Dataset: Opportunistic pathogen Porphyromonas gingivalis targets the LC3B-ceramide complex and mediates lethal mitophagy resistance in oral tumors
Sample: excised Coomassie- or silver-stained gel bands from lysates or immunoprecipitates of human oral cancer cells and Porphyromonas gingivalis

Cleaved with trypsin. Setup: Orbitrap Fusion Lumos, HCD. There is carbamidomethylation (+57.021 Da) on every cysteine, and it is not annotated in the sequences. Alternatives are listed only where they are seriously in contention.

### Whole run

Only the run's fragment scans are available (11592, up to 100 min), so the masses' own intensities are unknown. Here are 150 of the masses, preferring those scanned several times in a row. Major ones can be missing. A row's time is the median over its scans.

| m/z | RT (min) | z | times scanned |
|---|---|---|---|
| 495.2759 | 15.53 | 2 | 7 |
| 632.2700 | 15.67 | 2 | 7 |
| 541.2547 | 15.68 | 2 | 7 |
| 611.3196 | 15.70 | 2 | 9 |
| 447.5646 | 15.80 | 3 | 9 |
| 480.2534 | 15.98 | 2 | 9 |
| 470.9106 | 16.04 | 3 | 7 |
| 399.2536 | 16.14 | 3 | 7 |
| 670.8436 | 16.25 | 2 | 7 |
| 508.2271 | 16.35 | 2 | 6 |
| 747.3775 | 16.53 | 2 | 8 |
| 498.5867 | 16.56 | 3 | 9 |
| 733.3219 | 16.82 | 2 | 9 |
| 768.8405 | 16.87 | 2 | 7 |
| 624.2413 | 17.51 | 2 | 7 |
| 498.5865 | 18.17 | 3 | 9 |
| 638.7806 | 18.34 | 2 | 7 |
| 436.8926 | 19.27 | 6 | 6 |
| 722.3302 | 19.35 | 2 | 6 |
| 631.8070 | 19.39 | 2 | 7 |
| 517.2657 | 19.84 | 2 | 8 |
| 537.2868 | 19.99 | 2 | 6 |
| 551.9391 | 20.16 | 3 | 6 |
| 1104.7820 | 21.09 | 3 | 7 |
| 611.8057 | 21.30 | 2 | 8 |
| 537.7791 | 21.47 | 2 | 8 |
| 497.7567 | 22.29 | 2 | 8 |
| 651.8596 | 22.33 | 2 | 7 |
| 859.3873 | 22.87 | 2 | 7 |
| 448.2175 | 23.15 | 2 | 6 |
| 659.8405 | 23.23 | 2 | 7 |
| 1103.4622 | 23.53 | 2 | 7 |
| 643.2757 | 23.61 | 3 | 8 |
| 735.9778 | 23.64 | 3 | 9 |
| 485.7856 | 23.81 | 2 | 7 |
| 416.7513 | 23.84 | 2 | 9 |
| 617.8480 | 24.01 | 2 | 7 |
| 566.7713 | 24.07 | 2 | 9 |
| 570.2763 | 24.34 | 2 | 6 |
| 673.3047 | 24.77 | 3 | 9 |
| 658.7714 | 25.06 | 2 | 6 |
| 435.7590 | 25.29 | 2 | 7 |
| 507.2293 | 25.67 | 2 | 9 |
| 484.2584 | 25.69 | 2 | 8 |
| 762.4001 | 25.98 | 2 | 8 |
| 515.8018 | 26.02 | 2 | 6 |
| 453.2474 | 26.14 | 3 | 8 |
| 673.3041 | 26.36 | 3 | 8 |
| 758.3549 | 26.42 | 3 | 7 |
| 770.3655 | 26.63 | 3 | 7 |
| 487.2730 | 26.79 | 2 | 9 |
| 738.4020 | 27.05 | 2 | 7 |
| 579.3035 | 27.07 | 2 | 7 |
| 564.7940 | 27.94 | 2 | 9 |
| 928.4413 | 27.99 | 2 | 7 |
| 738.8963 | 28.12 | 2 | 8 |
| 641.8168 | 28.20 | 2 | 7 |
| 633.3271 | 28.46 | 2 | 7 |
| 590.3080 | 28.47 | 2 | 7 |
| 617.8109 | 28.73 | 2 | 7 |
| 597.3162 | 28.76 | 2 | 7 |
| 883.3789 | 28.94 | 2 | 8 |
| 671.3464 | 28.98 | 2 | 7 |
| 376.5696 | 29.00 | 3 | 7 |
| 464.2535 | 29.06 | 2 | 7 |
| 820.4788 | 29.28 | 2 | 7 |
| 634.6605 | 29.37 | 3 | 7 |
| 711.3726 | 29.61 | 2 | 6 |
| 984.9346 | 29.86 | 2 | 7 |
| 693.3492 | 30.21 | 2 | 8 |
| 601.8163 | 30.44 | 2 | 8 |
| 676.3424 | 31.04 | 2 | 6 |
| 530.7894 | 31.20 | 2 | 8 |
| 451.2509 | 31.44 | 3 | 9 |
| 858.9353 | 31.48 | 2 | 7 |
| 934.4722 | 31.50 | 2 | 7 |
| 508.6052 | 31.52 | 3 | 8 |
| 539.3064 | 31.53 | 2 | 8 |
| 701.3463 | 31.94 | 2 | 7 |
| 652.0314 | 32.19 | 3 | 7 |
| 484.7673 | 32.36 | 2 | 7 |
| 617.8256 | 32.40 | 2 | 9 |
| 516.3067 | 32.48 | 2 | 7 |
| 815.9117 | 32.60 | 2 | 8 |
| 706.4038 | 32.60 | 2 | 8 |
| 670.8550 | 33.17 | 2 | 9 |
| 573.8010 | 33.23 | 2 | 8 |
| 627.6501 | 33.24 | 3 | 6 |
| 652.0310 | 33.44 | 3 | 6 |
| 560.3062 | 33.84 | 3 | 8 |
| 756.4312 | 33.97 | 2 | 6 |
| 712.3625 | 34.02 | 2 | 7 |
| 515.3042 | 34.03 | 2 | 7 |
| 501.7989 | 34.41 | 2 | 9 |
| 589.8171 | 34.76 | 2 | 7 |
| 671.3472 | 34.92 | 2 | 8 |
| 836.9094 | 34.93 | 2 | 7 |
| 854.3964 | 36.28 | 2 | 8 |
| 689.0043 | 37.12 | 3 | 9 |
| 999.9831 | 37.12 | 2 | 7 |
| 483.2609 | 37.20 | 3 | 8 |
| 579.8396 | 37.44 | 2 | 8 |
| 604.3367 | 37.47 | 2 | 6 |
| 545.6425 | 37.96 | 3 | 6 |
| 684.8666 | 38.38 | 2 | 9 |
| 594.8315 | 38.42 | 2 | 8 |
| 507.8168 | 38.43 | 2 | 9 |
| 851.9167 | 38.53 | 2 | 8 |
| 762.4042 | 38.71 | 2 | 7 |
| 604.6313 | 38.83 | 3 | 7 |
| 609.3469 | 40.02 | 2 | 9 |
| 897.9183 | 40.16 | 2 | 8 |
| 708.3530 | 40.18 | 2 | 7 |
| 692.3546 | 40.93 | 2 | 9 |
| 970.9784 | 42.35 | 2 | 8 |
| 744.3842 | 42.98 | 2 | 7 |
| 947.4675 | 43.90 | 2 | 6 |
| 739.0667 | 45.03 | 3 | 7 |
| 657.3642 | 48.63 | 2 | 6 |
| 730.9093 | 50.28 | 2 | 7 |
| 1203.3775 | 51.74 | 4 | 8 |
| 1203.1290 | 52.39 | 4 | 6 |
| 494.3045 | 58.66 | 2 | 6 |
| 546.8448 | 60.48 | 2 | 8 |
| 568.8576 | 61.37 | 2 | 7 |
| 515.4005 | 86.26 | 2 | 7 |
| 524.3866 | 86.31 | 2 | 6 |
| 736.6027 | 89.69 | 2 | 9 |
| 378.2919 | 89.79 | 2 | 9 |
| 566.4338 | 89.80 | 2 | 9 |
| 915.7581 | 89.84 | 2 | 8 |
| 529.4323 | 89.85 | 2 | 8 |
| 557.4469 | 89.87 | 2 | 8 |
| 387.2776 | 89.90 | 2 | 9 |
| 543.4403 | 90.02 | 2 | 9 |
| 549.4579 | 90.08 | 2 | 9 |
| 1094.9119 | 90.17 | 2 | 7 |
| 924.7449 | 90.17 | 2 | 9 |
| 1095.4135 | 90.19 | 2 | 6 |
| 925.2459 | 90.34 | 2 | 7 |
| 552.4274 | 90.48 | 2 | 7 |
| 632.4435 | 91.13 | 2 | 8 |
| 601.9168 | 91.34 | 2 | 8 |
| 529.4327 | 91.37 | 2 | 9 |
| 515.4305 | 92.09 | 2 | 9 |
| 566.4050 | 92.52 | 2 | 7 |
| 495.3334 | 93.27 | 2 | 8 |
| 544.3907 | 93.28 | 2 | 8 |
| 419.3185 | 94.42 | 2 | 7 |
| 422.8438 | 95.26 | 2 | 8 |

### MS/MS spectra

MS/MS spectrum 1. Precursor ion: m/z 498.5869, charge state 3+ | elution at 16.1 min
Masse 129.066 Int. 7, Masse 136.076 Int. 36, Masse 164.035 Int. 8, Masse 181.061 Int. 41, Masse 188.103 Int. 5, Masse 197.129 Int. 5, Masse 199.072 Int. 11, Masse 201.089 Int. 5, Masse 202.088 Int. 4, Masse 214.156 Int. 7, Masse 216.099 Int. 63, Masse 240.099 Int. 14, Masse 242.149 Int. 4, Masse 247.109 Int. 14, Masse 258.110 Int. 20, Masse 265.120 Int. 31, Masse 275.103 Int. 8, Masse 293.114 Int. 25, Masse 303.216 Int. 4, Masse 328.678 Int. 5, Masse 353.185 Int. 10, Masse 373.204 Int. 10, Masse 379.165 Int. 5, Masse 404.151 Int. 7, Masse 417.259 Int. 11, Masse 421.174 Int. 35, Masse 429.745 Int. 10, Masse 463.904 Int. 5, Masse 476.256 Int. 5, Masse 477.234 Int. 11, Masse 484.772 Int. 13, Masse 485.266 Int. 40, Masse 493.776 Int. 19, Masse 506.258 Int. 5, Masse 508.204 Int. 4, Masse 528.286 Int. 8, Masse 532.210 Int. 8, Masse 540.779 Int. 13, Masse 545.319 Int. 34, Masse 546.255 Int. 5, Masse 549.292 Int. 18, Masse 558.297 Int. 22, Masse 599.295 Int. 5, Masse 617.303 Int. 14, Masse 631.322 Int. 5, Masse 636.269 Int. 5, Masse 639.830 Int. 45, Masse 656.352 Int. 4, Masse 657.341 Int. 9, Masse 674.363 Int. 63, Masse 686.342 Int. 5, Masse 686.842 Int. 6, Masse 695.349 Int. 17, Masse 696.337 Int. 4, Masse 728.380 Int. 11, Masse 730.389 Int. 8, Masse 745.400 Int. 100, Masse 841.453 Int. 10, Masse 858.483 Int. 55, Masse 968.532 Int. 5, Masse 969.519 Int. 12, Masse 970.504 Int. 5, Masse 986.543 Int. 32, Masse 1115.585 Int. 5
Marked peaks:
136.076  immonium Y
188.103  a2
199.072  b2-NH3
201.089  int. AE
214.156  int. QL-CO
216.099  b2
240.099  int. EQ-H2O
242.149  int. QL
258.110  int. EQ
265.120  int. YE-CO
275.103  int. YE-H2O
293.114  int. YE
303.216  y2
328.678  y5-H2O++
373.204  y6++
379.165  b3
417.259  y3
421.174  int. QYE
429.745  y7++
484.772  y8-H2O++
485.266  y8-NH3++
493.776  y8++
508.204  b4
545.319  y4
549.292  y9-H2O++
558.297  y9++
631.322  y10-NH3++
636.269  b5
639.830  y10++
656.352  y5-H2O
657.341  y5-NH3
674.363  y5
695.349  y11-NH3++
728.380  y6-NH3
745.400  y6
841.453  y7-NH3
858.483  y7
968.532  y8-H2O
969.519  y8-NH3
986.543  y8
1115.585  y9
Best hit: SQYEQLAEQNRK (0.99)
Protein: Keratin, type I cytoskeletal 10 (KRT10, P13645) (or a close relative), a common contaminant

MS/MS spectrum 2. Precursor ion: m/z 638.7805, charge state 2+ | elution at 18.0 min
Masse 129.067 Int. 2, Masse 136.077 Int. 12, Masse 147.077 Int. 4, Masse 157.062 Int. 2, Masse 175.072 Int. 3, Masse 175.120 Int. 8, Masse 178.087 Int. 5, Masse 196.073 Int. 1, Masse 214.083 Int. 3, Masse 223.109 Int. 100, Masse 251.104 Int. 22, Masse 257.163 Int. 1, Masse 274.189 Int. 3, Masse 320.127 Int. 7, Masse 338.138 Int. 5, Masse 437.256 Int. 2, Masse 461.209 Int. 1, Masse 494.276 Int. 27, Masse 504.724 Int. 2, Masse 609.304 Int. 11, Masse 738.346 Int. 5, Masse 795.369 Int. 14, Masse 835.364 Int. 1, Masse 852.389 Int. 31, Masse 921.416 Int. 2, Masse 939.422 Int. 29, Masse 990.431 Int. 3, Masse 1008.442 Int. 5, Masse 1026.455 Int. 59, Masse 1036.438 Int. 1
Marked peaks:
136.077  immonium Y
147.077  int. SS-CO
157.062  int. SS-H2O
175.072  int. SS
175.120  y1
223.109  a2
251.104  b2
257.163  y2-NH3
274.189  y2
320.127  b3-H2O
338.138  b3
437.256  y3
461.209  y9-H2O++
494.276  y4
504.724  y10-H2O++
609.304  y5
738.346  y6
795.369  y7
835.364  y8-NH3
852.389  y8
921.416  y9-H2O
939.422  y9
1008.442  y10-H2O
1026.455  y10
Best hit: SYSSGGEDGYVR (0.99)
Protein: Eukaryotic translation initiation factor 3 subunit I (EIF3I, Q13347)

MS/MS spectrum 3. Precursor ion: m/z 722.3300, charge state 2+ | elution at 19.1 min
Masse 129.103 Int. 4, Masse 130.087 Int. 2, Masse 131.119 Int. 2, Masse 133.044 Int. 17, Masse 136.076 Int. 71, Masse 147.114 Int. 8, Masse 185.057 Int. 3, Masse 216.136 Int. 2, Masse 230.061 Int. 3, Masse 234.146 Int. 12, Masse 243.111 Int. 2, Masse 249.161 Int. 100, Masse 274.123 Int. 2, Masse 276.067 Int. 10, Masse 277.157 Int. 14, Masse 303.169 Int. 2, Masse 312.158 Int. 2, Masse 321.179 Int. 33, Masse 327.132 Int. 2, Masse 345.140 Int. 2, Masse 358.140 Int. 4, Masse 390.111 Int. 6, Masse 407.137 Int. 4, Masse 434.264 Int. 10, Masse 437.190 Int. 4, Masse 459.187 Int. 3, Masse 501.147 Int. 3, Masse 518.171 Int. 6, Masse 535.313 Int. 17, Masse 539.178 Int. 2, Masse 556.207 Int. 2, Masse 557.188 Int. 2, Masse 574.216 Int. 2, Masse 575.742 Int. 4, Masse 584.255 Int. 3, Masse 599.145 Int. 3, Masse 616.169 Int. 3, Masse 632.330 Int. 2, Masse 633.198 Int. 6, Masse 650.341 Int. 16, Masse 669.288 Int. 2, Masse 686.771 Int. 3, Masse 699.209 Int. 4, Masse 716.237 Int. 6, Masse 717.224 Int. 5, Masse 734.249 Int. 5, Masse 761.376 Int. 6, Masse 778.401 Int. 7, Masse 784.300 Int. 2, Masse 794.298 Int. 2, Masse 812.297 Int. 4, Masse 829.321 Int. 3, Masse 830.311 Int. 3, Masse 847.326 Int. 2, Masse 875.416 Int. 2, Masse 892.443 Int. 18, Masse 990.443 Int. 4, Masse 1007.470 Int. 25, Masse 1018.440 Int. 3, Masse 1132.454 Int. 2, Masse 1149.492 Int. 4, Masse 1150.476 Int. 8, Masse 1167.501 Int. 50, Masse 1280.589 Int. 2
Marked peaks:
129.103  y1-H2O
130.087  y1-NH3
133.044  immonium C(cam)
136.076  immonium Y
147.114  y1
216.136  y2-H2O
234.146  y2
243.111  int. NQ
249.161  a2
274.123  int. IC
276.067  int. CD
277.157  b2
303.169  y3-H2O
321.179  y3
327.132  int. QDT-H2O
345.140  int. QDT
358.140  int. DNQ
390.111  int. CDN
434.264  y4
437.190  b3
459.187  int. NQDT
518.171  int. CDNQ
535.313  y5
575.742  y10-NH3++
584.255  y10++
632.330  y6-H2O
650.341  y6
761.376  y7-NH3
778.401  y7
875.416  y8-NH3
892.443  y8
990.443  y9-NH3
1007.470  y9
1149.492  y10-H2O
1150.476  y10-NH3
1167.501  y10
1280.589  y11
Best hit: YICDNQDTISSK (0.99)
Protein: Albumin (ALB, P02769, Bos taurus), a common contaminant

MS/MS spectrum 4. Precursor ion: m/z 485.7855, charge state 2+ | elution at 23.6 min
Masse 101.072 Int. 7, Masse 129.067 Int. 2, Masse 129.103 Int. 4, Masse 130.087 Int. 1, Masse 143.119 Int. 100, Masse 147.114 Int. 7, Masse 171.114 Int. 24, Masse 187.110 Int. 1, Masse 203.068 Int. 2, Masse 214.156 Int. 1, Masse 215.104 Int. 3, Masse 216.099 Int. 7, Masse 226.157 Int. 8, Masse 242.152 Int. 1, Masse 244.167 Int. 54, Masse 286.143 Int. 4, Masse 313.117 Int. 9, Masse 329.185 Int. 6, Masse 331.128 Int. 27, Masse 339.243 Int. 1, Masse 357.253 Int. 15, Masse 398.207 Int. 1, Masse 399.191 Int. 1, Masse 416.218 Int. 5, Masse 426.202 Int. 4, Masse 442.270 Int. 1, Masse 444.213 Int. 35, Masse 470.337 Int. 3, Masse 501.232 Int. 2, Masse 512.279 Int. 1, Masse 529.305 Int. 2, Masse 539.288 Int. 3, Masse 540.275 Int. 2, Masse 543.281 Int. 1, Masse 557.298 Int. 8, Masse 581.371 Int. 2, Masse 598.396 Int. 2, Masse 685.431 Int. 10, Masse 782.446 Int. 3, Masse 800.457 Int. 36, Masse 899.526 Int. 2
Marked peaks:
101.072  immonium Q
129.103  y1-H2O
130.087  y1-NH3
143.119  a2
147.114  y1
171.114  b2
187.110  int. VD-CO
203.068  int. DS
214.156  int. QI-CO
215.104  int. VD
216.099  int. SQ
226.157  y2-H2O
242.152  int. QI
244.167  y2
286.143  b3
313.117  int. DSQ-H2O
329.185  int. SQI
331.128  int. DSQ
339.243  y3-H2O
357.253  y3
442.270  int. SQIL
444.213  int. DSQI
470.337  y4
501.232  b5
581.371  y5-NH3
598.396  y5
685.431  y6
782.446  y7-H2O
800.457  y7
899.526  y8
Best hit: AVDSQILPK (0.99)
Protein: Large ribosomal subunit protein eL6 (RPL6, Q02878)

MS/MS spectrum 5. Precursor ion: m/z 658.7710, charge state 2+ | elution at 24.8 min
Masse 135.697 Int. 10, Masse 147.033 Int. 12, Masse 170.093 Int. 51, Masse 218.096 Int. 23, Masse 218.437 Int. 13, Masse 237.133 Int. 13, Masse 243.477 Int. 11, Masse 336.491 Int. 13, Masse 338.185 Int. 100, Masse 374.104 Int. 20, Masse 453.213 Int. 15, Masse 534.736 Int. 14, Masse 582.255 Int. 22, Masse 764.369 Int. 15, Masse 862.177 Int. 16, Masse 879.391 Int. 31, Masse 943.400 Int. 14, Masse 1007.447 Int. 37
Marked peaks:
218.096  a2
338.185  y2
453.213  y3
582.255  y4
943.400  y7
1007.447  y8-CH4SO
Best hit: NMQDM(ox)VEDYR (0.80); NM(ox)QDMVEDYR (0.10)
These differ only in where the modification sits.
Protein: Keratin, type II cytoskeletal 1 (KRT1, P04264) (or a close relative), a common contaminant

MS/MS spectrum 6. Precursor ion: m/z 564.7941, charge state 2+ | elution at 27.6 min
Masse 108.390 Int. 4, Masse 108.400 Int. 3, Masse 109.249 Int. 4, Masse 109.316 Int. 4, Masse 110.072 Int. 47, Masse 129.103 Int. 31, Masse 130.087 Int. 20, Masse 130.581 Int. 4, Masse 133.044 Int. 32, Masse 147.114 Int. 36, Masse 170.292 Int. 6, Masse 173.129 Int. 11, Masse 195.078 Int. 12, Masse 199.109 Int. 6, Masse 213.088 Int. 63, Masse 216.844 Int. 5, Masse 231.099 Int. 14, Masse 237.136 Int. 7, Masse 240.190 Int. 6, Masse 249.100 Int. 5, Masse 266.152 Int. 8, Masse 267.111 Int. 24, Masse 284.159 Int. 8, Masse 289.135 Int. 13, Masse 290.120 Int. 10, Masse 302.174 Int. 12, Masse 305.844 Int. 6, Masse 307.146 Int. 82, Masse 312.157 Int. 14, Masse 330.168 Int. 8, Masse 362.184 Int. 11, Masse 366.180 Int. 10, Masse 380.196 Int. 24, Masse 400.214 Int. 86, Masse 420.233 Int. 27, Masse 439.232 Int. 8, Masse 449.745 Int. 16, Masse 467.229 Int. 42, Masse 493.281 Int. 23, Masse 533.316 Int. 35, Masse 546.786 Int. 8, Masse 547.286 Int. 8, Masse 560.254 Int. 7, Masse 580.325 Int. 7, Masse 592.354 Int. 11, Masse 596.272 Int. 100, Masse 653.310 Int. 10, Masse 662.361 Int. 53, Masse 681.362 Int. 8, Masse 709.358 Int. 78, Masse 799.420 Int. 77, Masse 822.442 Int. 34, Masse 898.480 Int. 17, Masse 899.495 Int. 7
Marked peaks:
110.072  immonium H
129.103  y1-H2O
130.087  y1-NH3
133.044  immonium C(cam)
147.114  y1
213.088  b2-H2O
231.099  b2
237.136  int. VH
249.100  int. HE-H2O
267.111  int. HE
289.135  y2-H2O
290.120  y2-NH3
302.174  a3
307.146  y2
312.157  b3-H2O
330.168  b3
362.184  int. HEI-H2O
366.180  int. VHE
380.196  int. HEI
400.214  y6++
420.233  y3
439.232  a4
449.745  y7++
467.229  b4
493.281  int. HEIL
533.316  y4
596.272  b5
662.361  y5
681.362  a6
709.358  b6
799.420  y6
822.442  b7
Best hit: (ac)-STVHEILCK (0.99)
Protein: Annexin A2 (ANXA2, P07355) (or a close relative)

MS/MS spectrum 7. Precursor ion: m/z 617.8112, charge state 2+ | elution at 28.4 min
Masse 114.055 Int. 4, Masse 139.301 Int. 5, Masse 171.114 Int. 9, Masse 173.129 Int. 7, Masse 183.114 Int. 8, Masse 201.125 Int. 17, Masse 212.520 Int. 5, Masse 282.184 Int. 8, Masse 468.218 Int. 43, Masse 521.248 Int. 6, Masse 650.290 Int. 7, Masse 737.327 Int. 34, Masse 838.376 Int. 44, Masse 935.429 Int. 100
Marked peaks:
173.129  a2
183.114  b2-H2O
201.125  b2
282.184  b3-H2O
468.218  y7++
521.248  y3
650.290  y4
737.327  y5
838.376  y6
935.429  y7
Best hit: LSVPTSEW(diox)QR (0.85); something unlisted (0.15)

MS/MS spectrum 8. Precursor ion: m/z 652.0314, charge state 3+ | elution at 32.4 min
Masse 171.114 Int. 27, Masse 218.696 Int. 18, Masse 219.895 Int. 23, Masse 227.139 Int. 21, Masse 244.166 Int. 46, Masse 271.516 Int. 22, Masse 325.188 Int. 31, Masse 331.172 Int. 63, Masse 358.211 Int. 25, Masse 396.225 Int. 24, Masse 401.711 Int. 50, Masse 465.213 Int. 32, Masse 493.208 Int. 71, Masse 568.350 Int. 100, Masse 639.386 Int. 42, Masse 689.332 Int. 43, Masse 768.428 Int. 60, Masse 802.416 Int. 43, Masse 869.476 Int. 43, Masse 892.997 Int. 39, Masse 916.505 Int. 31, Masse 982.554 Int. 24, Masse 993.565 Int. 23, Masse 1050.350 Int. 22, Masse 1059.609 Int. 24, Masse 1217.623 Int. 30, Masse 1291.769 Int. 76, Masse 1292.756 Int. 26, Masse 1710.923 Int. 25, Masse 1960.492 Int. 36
Marked peaks:
171.114  b2
227.139  y2-NH3
244.166  y2
325.188  int. PLN
358.211  y3
396.225  int. APLN
493.208  int. PEEH
568.350  y5
639.386  y6
689.332  int. PEEHPV
768.428  y7
869.476  y8
982.554  y9
1291.769  y12
1710.923  b16
Best hit: VAPEEHPVLLTEAPLNPK (0.99)
Protein: Actin, cytoplasmic 2 (ACTG1, P63261) (or a close relative)

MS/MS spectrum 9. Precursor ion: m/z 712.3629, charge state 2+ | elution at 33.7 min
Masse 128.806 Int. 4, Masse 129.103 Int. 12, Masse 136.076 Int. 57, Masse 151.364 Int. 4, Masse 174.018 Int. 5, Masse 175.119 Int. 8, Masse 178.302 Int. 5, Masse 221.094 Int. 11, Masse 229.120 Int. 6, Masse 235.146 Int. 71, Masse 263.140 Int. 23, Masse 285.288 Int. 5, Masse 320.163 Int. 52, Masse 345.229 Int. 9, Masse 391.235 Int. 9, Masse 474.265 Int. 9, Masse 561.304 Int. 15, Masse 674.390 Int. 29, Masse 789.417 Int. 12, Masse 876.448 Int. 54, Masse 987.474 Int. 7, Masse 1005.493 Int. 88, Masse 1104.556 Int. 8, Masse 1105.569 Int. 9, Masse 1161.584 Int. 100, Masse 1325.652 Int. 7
Marked peaks:
136.076  immonium Y
175.119  y1
221.094  int. YG
229.120  int. VE
235.146  a2
263.140  b2
320.163  b3
345.229  y3
474.265  y4
561.304  y5
674.390  y6
789.417  y7
876.448  y8
987.474  y9-H2O
1005.493  y9
1104.556  y10
1161.584  y11
Best hit: VYGVESDLSEVAR (0.99)
Protein: Diphosphomevalonate decarboxylase (MVD, P53602)

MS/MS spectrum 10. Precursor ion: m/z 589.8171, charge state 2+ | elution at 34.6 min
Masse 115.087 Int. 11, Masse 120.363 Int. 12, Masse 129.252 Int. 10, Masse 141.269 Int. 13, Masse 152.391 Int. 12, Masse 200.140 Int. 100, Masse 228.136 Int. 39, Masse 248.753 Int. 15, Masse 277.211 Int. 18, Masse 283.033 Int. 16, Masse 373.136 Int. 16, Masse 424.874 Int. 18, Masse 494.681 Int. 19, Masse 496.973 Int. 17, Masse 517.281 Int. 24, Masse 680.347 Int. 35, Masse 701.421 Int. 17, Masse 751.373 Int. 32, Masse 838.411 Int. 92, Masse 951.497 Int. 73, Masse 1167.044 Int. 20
Marked peaks:
200.140  a2
228.136  b2
517.281  y5
680.347  y6
751.373  y7
838.411  y8
951.497  y9
Best hit: NLLSAYGEVGR (0.99)
Protein: Activator of basal transcription 1 (ABT1, Q9ULW3)

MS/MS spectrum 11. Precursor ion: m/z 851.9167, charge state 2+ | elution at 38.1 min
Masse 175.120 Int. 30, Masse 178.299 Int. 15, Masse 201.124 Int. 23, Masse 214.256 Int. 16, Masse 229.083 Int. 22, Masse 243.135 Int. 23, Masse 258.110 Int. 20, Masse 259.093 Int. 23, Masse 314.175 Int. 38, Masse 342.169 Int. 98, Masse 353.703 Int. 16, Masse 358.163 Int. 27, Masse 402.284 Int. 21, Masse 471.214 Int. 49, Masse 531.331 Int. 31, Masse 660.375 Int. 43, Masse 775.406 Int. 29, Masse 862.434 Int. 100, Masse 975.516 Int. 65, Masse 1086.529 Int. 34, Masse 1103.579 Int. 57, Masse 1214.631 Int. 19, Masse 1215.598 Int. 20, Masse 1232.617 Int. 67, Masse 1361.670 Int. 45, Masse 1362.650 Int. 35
Marked peaks:
175.120  y1
201.124  int. LS
229.083  b2
243.135  int. LE
258.110  int. EQ
259.093  int. EE
314.175  a3
342.169  b3
358.163  int. DLE
402.284  y3
471.214  b4
531.331  y4
660.375  y5
775.406  y6
862.434  y7
975.516  y8
1103.579  y9
1214.631  y10-H2O
1215.598  y10-NH3
1232.617  y10
1361.670  y11
Best hit: (ac)-ADLEEQLSDEEKVR (0.99)
Protein: F-actin-capping protein subunit alpha-2 (CAPZA2, P47755)

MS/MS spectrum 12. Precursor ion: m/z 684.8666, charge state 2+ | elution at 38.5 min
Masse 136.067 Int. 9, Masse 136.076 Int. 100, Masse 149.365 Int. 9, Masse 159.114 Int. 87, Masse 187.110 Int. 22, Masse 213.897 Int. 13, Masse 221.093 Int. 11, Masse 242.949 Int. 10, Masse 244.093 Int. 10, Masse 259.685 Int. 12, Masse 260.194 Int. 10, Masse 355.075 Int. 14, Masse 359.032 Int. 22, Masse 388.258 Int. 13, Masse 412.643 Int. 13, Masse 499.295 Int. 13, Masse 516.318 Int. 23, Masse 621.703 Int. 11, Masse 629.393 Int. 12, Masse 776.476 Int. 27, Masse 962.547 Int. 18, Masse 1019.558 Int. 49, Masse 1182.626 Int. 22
Marked peaks:
136.076  immonium Y
159.114  a2
187.110  b2
221.093  int. YG
244.093  int. GGE
260.194  y2
388.258  y3
499.295  y4-NH3
516.318  y4
629.393  y5
776.476  y6
962.547  y8
1019.558  y9
1182.626  y10
Best hit: SVYGGEFIQQLK (0.99)
Protein: Regulation of nuclear pre-mRNA domain-containing protein 1B (RPRD1B, Q9NQG5)

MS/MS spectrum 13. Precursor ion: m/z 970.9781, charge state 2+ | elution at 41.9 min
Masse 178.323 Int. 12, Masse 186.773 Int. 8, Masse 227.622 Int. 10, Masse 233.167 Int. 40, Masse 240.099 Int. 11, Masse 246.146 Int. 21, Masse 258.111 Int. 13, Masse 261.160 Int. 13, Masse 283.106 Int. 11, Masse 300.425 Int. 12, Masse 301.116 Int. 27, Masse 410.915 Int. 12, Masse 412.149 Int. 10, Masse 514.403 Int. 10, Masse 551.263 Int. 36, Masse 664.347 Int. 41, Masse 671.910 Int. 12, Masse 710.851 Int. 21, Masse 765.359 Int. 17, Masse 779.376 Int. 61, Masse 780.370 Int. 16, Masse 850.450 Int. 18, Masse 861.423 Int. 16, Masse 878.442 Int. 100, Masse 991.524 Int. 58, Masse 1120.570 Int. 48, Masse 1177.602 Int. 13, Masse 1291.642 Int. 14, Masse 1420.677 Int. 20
Marked peaks:
233.167  int. FI-CO
240.099  int. EQ-H2O
246.146  y2
258.111  int. EQ
261.160  int. FI
283.106  int. EGN-H2O
301.116  int. EGN
551.263  b5
664.347  b6
710.851  b13++
779.376  b7
850.450  a8
861.423  b8-NH3
878.442  b8
991.524  b9
1120.570  b10
1177.602  b11
1291.642  b12
1420.677  b13
Best hit: LGEHNIDVLEGNEQFIN (0.99)
Protein: Trypsin (P00761, Sus scrofa), a common contaminant

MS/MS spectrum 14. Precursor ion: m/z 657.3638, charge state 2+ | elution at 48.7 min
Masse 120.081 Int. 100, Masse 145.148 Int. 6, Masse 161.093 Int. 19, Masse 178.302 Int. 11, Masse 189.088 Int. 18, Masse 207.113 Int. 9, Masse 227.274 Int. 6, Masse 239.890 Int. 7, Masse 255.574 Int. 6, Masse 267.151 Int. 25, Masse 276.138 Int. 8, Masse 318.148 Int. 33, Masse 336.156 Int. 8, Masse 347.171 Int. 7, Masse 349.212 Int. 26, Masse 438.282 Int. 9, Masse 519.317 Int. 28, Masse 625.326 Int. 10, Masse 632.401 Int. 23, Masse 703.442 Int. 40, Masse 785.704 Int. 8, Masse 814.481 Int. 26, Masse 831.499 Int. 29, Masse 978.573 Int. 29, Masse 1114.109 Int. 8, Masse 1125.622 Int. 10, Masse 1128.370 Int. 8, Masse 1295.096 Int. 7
Marked peaks:
120.081  immonium F
161.093  a2
189.088  b2
276.138  int. FQ
318.148  b3-H2O
336.156  b3
347.171  int. FQA
349.212  y3
519.317  y5
632.401  y6
703.442  y7
814.481  y8-NH3
831.499  y8
978.573  y9
1125.622  y10
Best hit: TSFFQALGITTK (0.99)
Protein: Large ribosomal subunit protein uL10 (RPLP0, P05388) (or a close relative)

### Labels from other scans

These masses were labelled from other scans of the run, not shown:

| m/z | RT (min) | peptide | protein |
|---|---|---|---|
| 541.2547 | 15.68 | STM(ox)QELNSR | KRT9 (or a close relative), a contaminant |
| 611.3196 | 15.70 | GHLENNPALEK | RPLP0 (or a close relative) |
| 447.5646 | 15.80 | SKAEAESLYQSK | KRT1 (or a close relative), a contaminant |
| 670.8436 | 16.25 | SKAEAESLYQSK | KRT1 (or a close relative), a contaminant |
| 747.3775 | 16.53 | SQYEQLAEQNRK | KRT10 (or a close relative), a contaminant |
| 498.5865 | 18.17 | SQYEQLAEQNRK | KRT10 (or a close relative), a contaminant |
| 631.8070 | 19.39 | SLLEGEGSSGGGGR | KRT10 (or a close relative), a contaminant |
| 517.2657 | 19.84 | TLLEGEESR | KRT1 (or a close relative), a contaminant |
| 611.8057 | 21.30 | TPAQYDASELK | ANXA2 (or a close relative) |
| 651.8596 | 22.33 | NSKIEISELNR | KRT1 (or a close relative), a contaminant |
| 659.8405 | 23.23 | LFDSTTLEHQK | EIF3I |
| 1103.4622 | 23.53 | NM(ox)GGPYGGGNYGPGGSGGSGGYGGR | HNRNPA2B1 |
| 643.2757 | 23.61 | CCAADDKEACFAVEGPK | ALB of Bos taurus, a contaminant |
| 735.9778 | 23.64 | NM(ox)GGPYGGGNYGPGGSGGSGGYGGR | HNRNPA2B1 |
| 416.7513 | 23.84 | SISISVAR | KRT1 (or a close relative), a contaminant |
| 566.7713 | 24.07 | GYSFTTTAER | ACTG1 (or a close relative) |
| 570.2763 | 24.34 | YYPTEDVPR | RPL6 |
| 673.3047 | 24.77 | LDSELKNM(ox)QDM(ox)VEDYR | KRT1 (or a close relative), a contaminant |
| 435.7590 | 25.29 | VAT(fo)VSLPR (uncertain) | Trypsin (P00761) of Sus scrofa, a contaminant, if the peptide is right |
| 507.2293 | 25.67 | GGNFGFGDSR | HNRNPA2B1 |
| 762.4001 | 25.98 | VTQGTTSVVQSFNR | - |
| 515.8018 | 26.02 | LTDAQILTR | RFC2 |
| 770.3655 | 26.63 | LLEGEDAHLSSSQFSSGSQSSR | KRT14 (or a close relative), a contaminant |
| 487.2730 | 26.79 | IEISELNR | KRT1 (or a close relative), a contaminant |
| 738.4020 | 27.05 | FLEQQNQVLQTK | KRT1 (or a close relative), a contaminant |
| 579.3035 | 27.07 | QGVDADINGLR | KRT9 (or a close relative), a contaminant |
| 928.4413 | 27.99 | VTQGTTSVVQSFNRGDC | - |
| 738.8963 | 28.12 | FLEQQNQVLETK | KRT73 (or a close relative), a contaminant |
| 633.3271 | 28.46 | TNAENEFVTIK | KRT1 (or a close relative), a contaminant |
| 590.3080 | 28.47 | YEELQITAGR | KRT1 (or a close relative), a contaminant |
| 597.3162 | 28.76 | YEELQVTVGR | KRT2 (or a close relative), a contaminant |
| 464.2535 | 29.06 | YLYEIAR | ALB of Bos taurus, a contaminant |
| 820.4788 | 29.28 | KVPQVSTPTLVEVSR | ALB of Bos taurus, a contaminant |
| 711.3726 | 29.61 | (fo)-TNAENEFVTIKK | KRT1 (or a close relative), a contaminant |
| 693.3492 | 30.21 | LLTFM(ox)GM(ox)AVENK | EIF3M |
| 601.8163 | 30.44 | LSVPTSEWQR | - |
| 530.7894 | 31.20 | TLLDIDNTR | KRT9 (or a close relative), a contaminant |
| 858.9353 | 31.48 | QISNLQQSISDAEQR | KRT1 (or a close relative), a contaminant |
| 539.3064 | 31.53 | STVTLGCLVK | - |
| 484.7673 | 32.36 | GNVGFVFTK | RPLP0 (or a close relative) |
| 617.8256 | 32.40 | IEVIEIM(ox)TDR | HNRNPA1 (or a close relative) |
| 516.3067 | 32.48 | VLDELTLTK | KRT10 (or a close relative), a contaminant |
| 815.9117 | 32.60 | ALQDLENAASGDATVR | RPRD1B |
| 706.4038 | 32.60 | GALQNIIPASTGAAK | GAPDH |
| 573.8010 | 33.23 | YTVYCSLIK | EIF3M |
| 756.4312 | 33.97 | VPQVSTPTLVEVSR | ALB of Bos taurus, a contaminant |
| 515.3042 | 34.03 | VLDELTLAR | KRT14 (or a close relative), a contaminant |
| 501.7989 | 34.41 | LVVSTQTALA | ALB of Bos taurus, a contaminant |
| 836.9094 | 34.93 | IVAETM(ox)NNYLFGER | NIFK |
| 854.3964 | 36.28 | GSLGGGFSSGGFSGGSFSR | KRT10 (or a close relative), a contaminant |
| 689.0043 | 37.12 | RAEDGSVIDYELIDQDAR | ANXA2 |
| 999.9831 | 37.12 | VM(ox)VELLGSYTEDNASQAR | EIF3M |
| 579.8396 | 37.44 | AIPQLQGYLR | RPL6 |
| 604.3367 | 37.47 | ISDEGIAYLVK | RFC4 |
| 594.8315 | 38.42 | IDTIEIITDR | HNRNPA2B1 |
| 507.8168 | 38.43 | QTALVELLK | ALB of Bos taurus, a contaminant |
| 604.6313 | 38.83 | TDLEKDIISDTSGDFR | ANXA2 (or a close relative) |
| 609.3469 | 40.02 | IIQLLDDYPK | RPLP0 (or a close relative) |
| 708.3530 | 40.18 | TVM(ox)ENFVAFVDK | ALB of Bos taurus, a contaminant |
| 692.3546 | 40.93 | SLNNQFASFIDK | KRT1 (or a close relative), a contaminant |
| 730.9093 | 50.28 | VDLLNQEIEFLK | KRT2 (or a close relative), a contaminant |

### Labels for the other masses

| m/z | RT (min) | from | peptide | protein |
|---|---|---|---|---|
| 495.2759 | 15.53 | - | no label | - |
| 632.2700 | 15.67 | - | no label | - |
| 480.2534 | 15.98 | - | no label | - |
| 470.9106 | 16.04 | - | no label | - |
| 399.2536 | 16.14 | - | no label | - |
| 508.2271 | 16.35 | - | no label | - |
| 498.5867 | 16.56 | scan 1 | SQYEQLAEQNRK | KRT10 (or a close relative), a contaminant |
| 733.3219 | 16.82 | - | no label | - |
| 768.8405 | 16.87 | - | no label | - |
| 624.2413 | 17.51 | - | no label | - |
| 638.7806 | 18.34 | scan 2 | SYSSGGEDGYVR | EIF3I |
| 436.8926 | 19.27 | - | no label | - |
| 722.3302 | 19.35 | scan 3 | YICDNQDTISSK | ALB of Bos taurus, a contaminant |
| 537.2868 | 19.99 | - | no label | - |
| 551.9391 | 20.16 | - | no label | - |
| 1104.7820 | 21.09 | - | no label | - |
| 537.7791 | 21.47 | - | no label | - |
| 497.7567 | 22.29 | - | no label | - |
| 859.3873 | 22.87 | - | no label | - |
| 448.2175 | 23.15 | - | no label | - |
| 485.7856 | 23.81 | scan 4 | AVDSQILPK | RPL6 |
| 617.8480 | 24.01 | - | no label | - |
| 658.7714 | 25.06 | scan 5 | NMQDM(ox)VEDYR (site uncertain) | KRT1 (or a close relative), a contaminant |
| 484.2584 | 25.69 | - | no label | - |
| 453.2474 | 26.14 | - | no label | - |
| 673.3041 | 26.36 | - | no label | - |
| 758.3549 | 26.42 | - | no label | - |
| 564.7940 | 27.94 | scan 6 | (ac)-STVHEILCK | ANXA2 (or a close relative) |
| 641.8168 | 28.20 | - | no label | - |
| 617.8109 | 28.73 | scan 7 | LSVPTSEW(diox)QR | - |
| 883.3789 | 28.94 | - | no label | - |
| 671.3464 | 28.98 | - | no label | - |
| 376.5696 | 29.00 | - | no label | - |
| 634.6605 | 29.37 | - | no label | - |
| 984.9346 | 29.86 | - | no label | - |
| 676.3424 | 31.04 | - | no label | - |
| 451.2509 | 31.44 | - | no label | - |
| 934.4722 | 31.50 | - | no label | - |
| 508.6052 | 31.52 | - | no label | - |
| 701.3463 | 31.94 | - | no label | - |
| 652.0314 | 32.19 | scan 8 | VAPEEHPVLLTEAPLNPK | ACTG1 (or a close relative) |
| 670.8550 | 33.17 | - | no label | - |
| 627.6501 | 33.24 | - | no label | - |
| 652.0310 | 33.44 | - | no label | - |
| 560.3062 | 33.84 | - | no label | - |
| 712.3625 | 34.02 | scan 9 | VYGVESDLSEVAR | MVD |
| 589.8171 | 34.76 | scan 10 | NLLSAYGEVGR | ABT1 |
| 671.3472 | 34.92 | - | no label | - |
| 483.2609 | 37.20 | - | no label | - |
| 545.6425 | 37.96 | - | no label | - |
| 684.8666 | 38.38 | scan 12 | SVYGGEFIQQLK | RPRD1B |
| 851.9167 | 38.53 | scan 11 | (ac)-ADLEEQLSDEEKVR | CAPZA2 |
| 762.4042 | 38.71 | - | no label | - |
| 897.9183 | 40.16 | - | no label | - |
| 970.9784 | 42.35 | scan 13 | LGEHNIDVLEGNEQFIN | Trypsin (P00761) of Sus scrofa, a contaminant |
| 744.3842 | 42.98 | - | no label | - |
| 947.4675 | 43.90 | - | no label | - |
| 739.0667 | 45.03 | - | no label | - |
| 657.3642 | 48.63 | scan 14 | TSFFQALGITTK | RPLP0 (or a close relative) |
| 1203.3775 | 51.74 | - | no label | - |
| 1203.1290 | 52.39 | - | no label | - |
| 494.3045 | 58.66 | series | likely a PEG-type polymer or detergent, one of a series with steps of C2H4O | - |
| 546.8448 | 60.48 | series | likely a PEG-type polymer or detergent, one of a series with steps of C2H4O | - |
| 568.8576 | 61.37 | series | likely a PEG-type polymer or detergent, one of a series with steps of C2H4O | - |
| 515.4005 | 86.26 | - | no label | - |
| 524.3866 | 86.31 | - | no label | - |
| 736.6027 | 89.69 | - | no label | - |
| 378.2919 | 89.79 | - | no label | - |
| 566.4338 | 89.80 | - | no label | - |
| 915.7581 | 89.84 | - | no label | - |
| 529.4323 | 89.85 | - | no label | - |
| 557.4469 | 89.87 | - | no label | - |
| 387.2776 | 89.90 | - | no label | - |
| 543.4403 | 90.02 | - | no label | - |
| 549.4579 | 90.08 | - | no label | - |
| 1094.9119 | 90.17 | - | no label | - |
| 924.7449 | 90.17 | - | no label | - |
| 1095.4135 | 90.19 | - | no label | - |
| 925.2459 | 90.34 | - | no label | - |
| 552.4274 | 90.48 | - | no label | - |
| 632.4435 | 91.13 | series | likely a PEG-type polymer or detergent, one of a series with steps of C2H4O | - |
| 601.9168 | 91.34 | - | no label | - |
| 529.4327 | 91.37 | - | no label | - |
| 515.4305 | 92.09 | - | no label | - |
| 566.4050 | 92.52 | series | likely a PEG-type polymer or detergent, one of a series with steps of C2H4O | - |
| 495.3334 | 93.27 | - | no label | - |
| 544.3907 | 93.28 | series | likely a PEG-type polymer or detergent, one of a series with steps of C2H4O | - |
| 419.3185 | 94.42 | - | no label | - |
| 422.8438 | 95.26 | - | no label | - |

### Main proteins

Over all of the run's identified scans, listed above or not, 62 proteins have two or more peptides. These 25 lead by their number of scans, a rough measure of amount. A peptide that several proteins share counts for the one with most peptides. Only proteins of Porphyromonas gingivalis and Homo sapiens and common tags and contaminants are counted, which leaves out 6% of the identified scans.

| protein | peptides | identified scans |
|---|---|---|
| Keratin, type II cytoskeletal 1 (KRT1, P04264), a common contaminant | 29 | 163 |
| Keratin, type I cytoskeletal 9 (KRT9, P35527), a common contaminant | 12 | 104 |
| Albumin (ALB, P02769, Bos taurus), a common contaminant | 20 | 81 |
| Keratin, type I cytoskeletal 10 (KRT10, P13645), a common contaminant | 19 | 65 |
| Annexin A2 (ANXA2, P07355) | 20 | 64 |
| Large ribosomal subunit protein uL10 (RPLP0, P05388) | 9 | 47 |
| Trypsin (P00761, Sus scrofa), a common contaminant | 3 | 45 |
| Heterogeneous nuclear ribonucleoproteins A2/B1 (HNRNPA2B1, P22626) | 11 | 41 |
| Regulation of nuclear pre-mRNA domain-containing protein 1B (RPRD1B, Q9NQG5) | 11 | 39 |
| Keratin, type II cytoskeletal 2 epidermal (KRT2, P35908), a common contaminant | 17 | 34 |
| Eukaryotic translation initiation factor 3 subunit I (EIF3I, Q13347) | 8 | 26 |
| Actin, cytoplasmic 2 (ACTG1, P63261) | 12 | 24 |
| Large ribosomal subunit protein eL6 (RPL6, Q02878) | 6 | 21 |
| Eukaryotic translation initiation factor 3 subunit M (EIF3M, Q7L2H7) | 8 | 20 |
| F-actin-capping protein subunit alpha-1 (CAPZA1, P52907) | 5 | 20 |
| Keratin, type I cytoskeletal 14 (KRT14, P02533), a common contaminant | 11 | 19 |
| Keratin, type II cytoskeletal 5 (KRT5, P13647), a common contaminant | 9 | 19 |
| Heterogeneous nuclear ribonucleoprotein A1 (HNRNPA1, P09651) | 4 | 19 |
| Diphosphomevalonate decarboxylase (MVD, P53602) | 4 | 13 |
| Replication factor C subunit 4 (RFC4, P35249) | 6 | 12 |
| Replication factor C subunit 5 (RFC5, P40937) | 5 | 11 |
| rRNA 2'-O-methyltransferase fibrillarin (FBL, P22087) | 2 | 9 |
| Glyceraldehyde-3-phosphate dehydrogenase (GAPDH, P04406) | 4 | 7 |
| UAP56-interacting factor (FYTTD1, Q96QD9) | 4 | 7 |
| Protein transport protein Sec61 subunit alpha isoform 1 (SEC61A1, P61619) | 5 | 6 |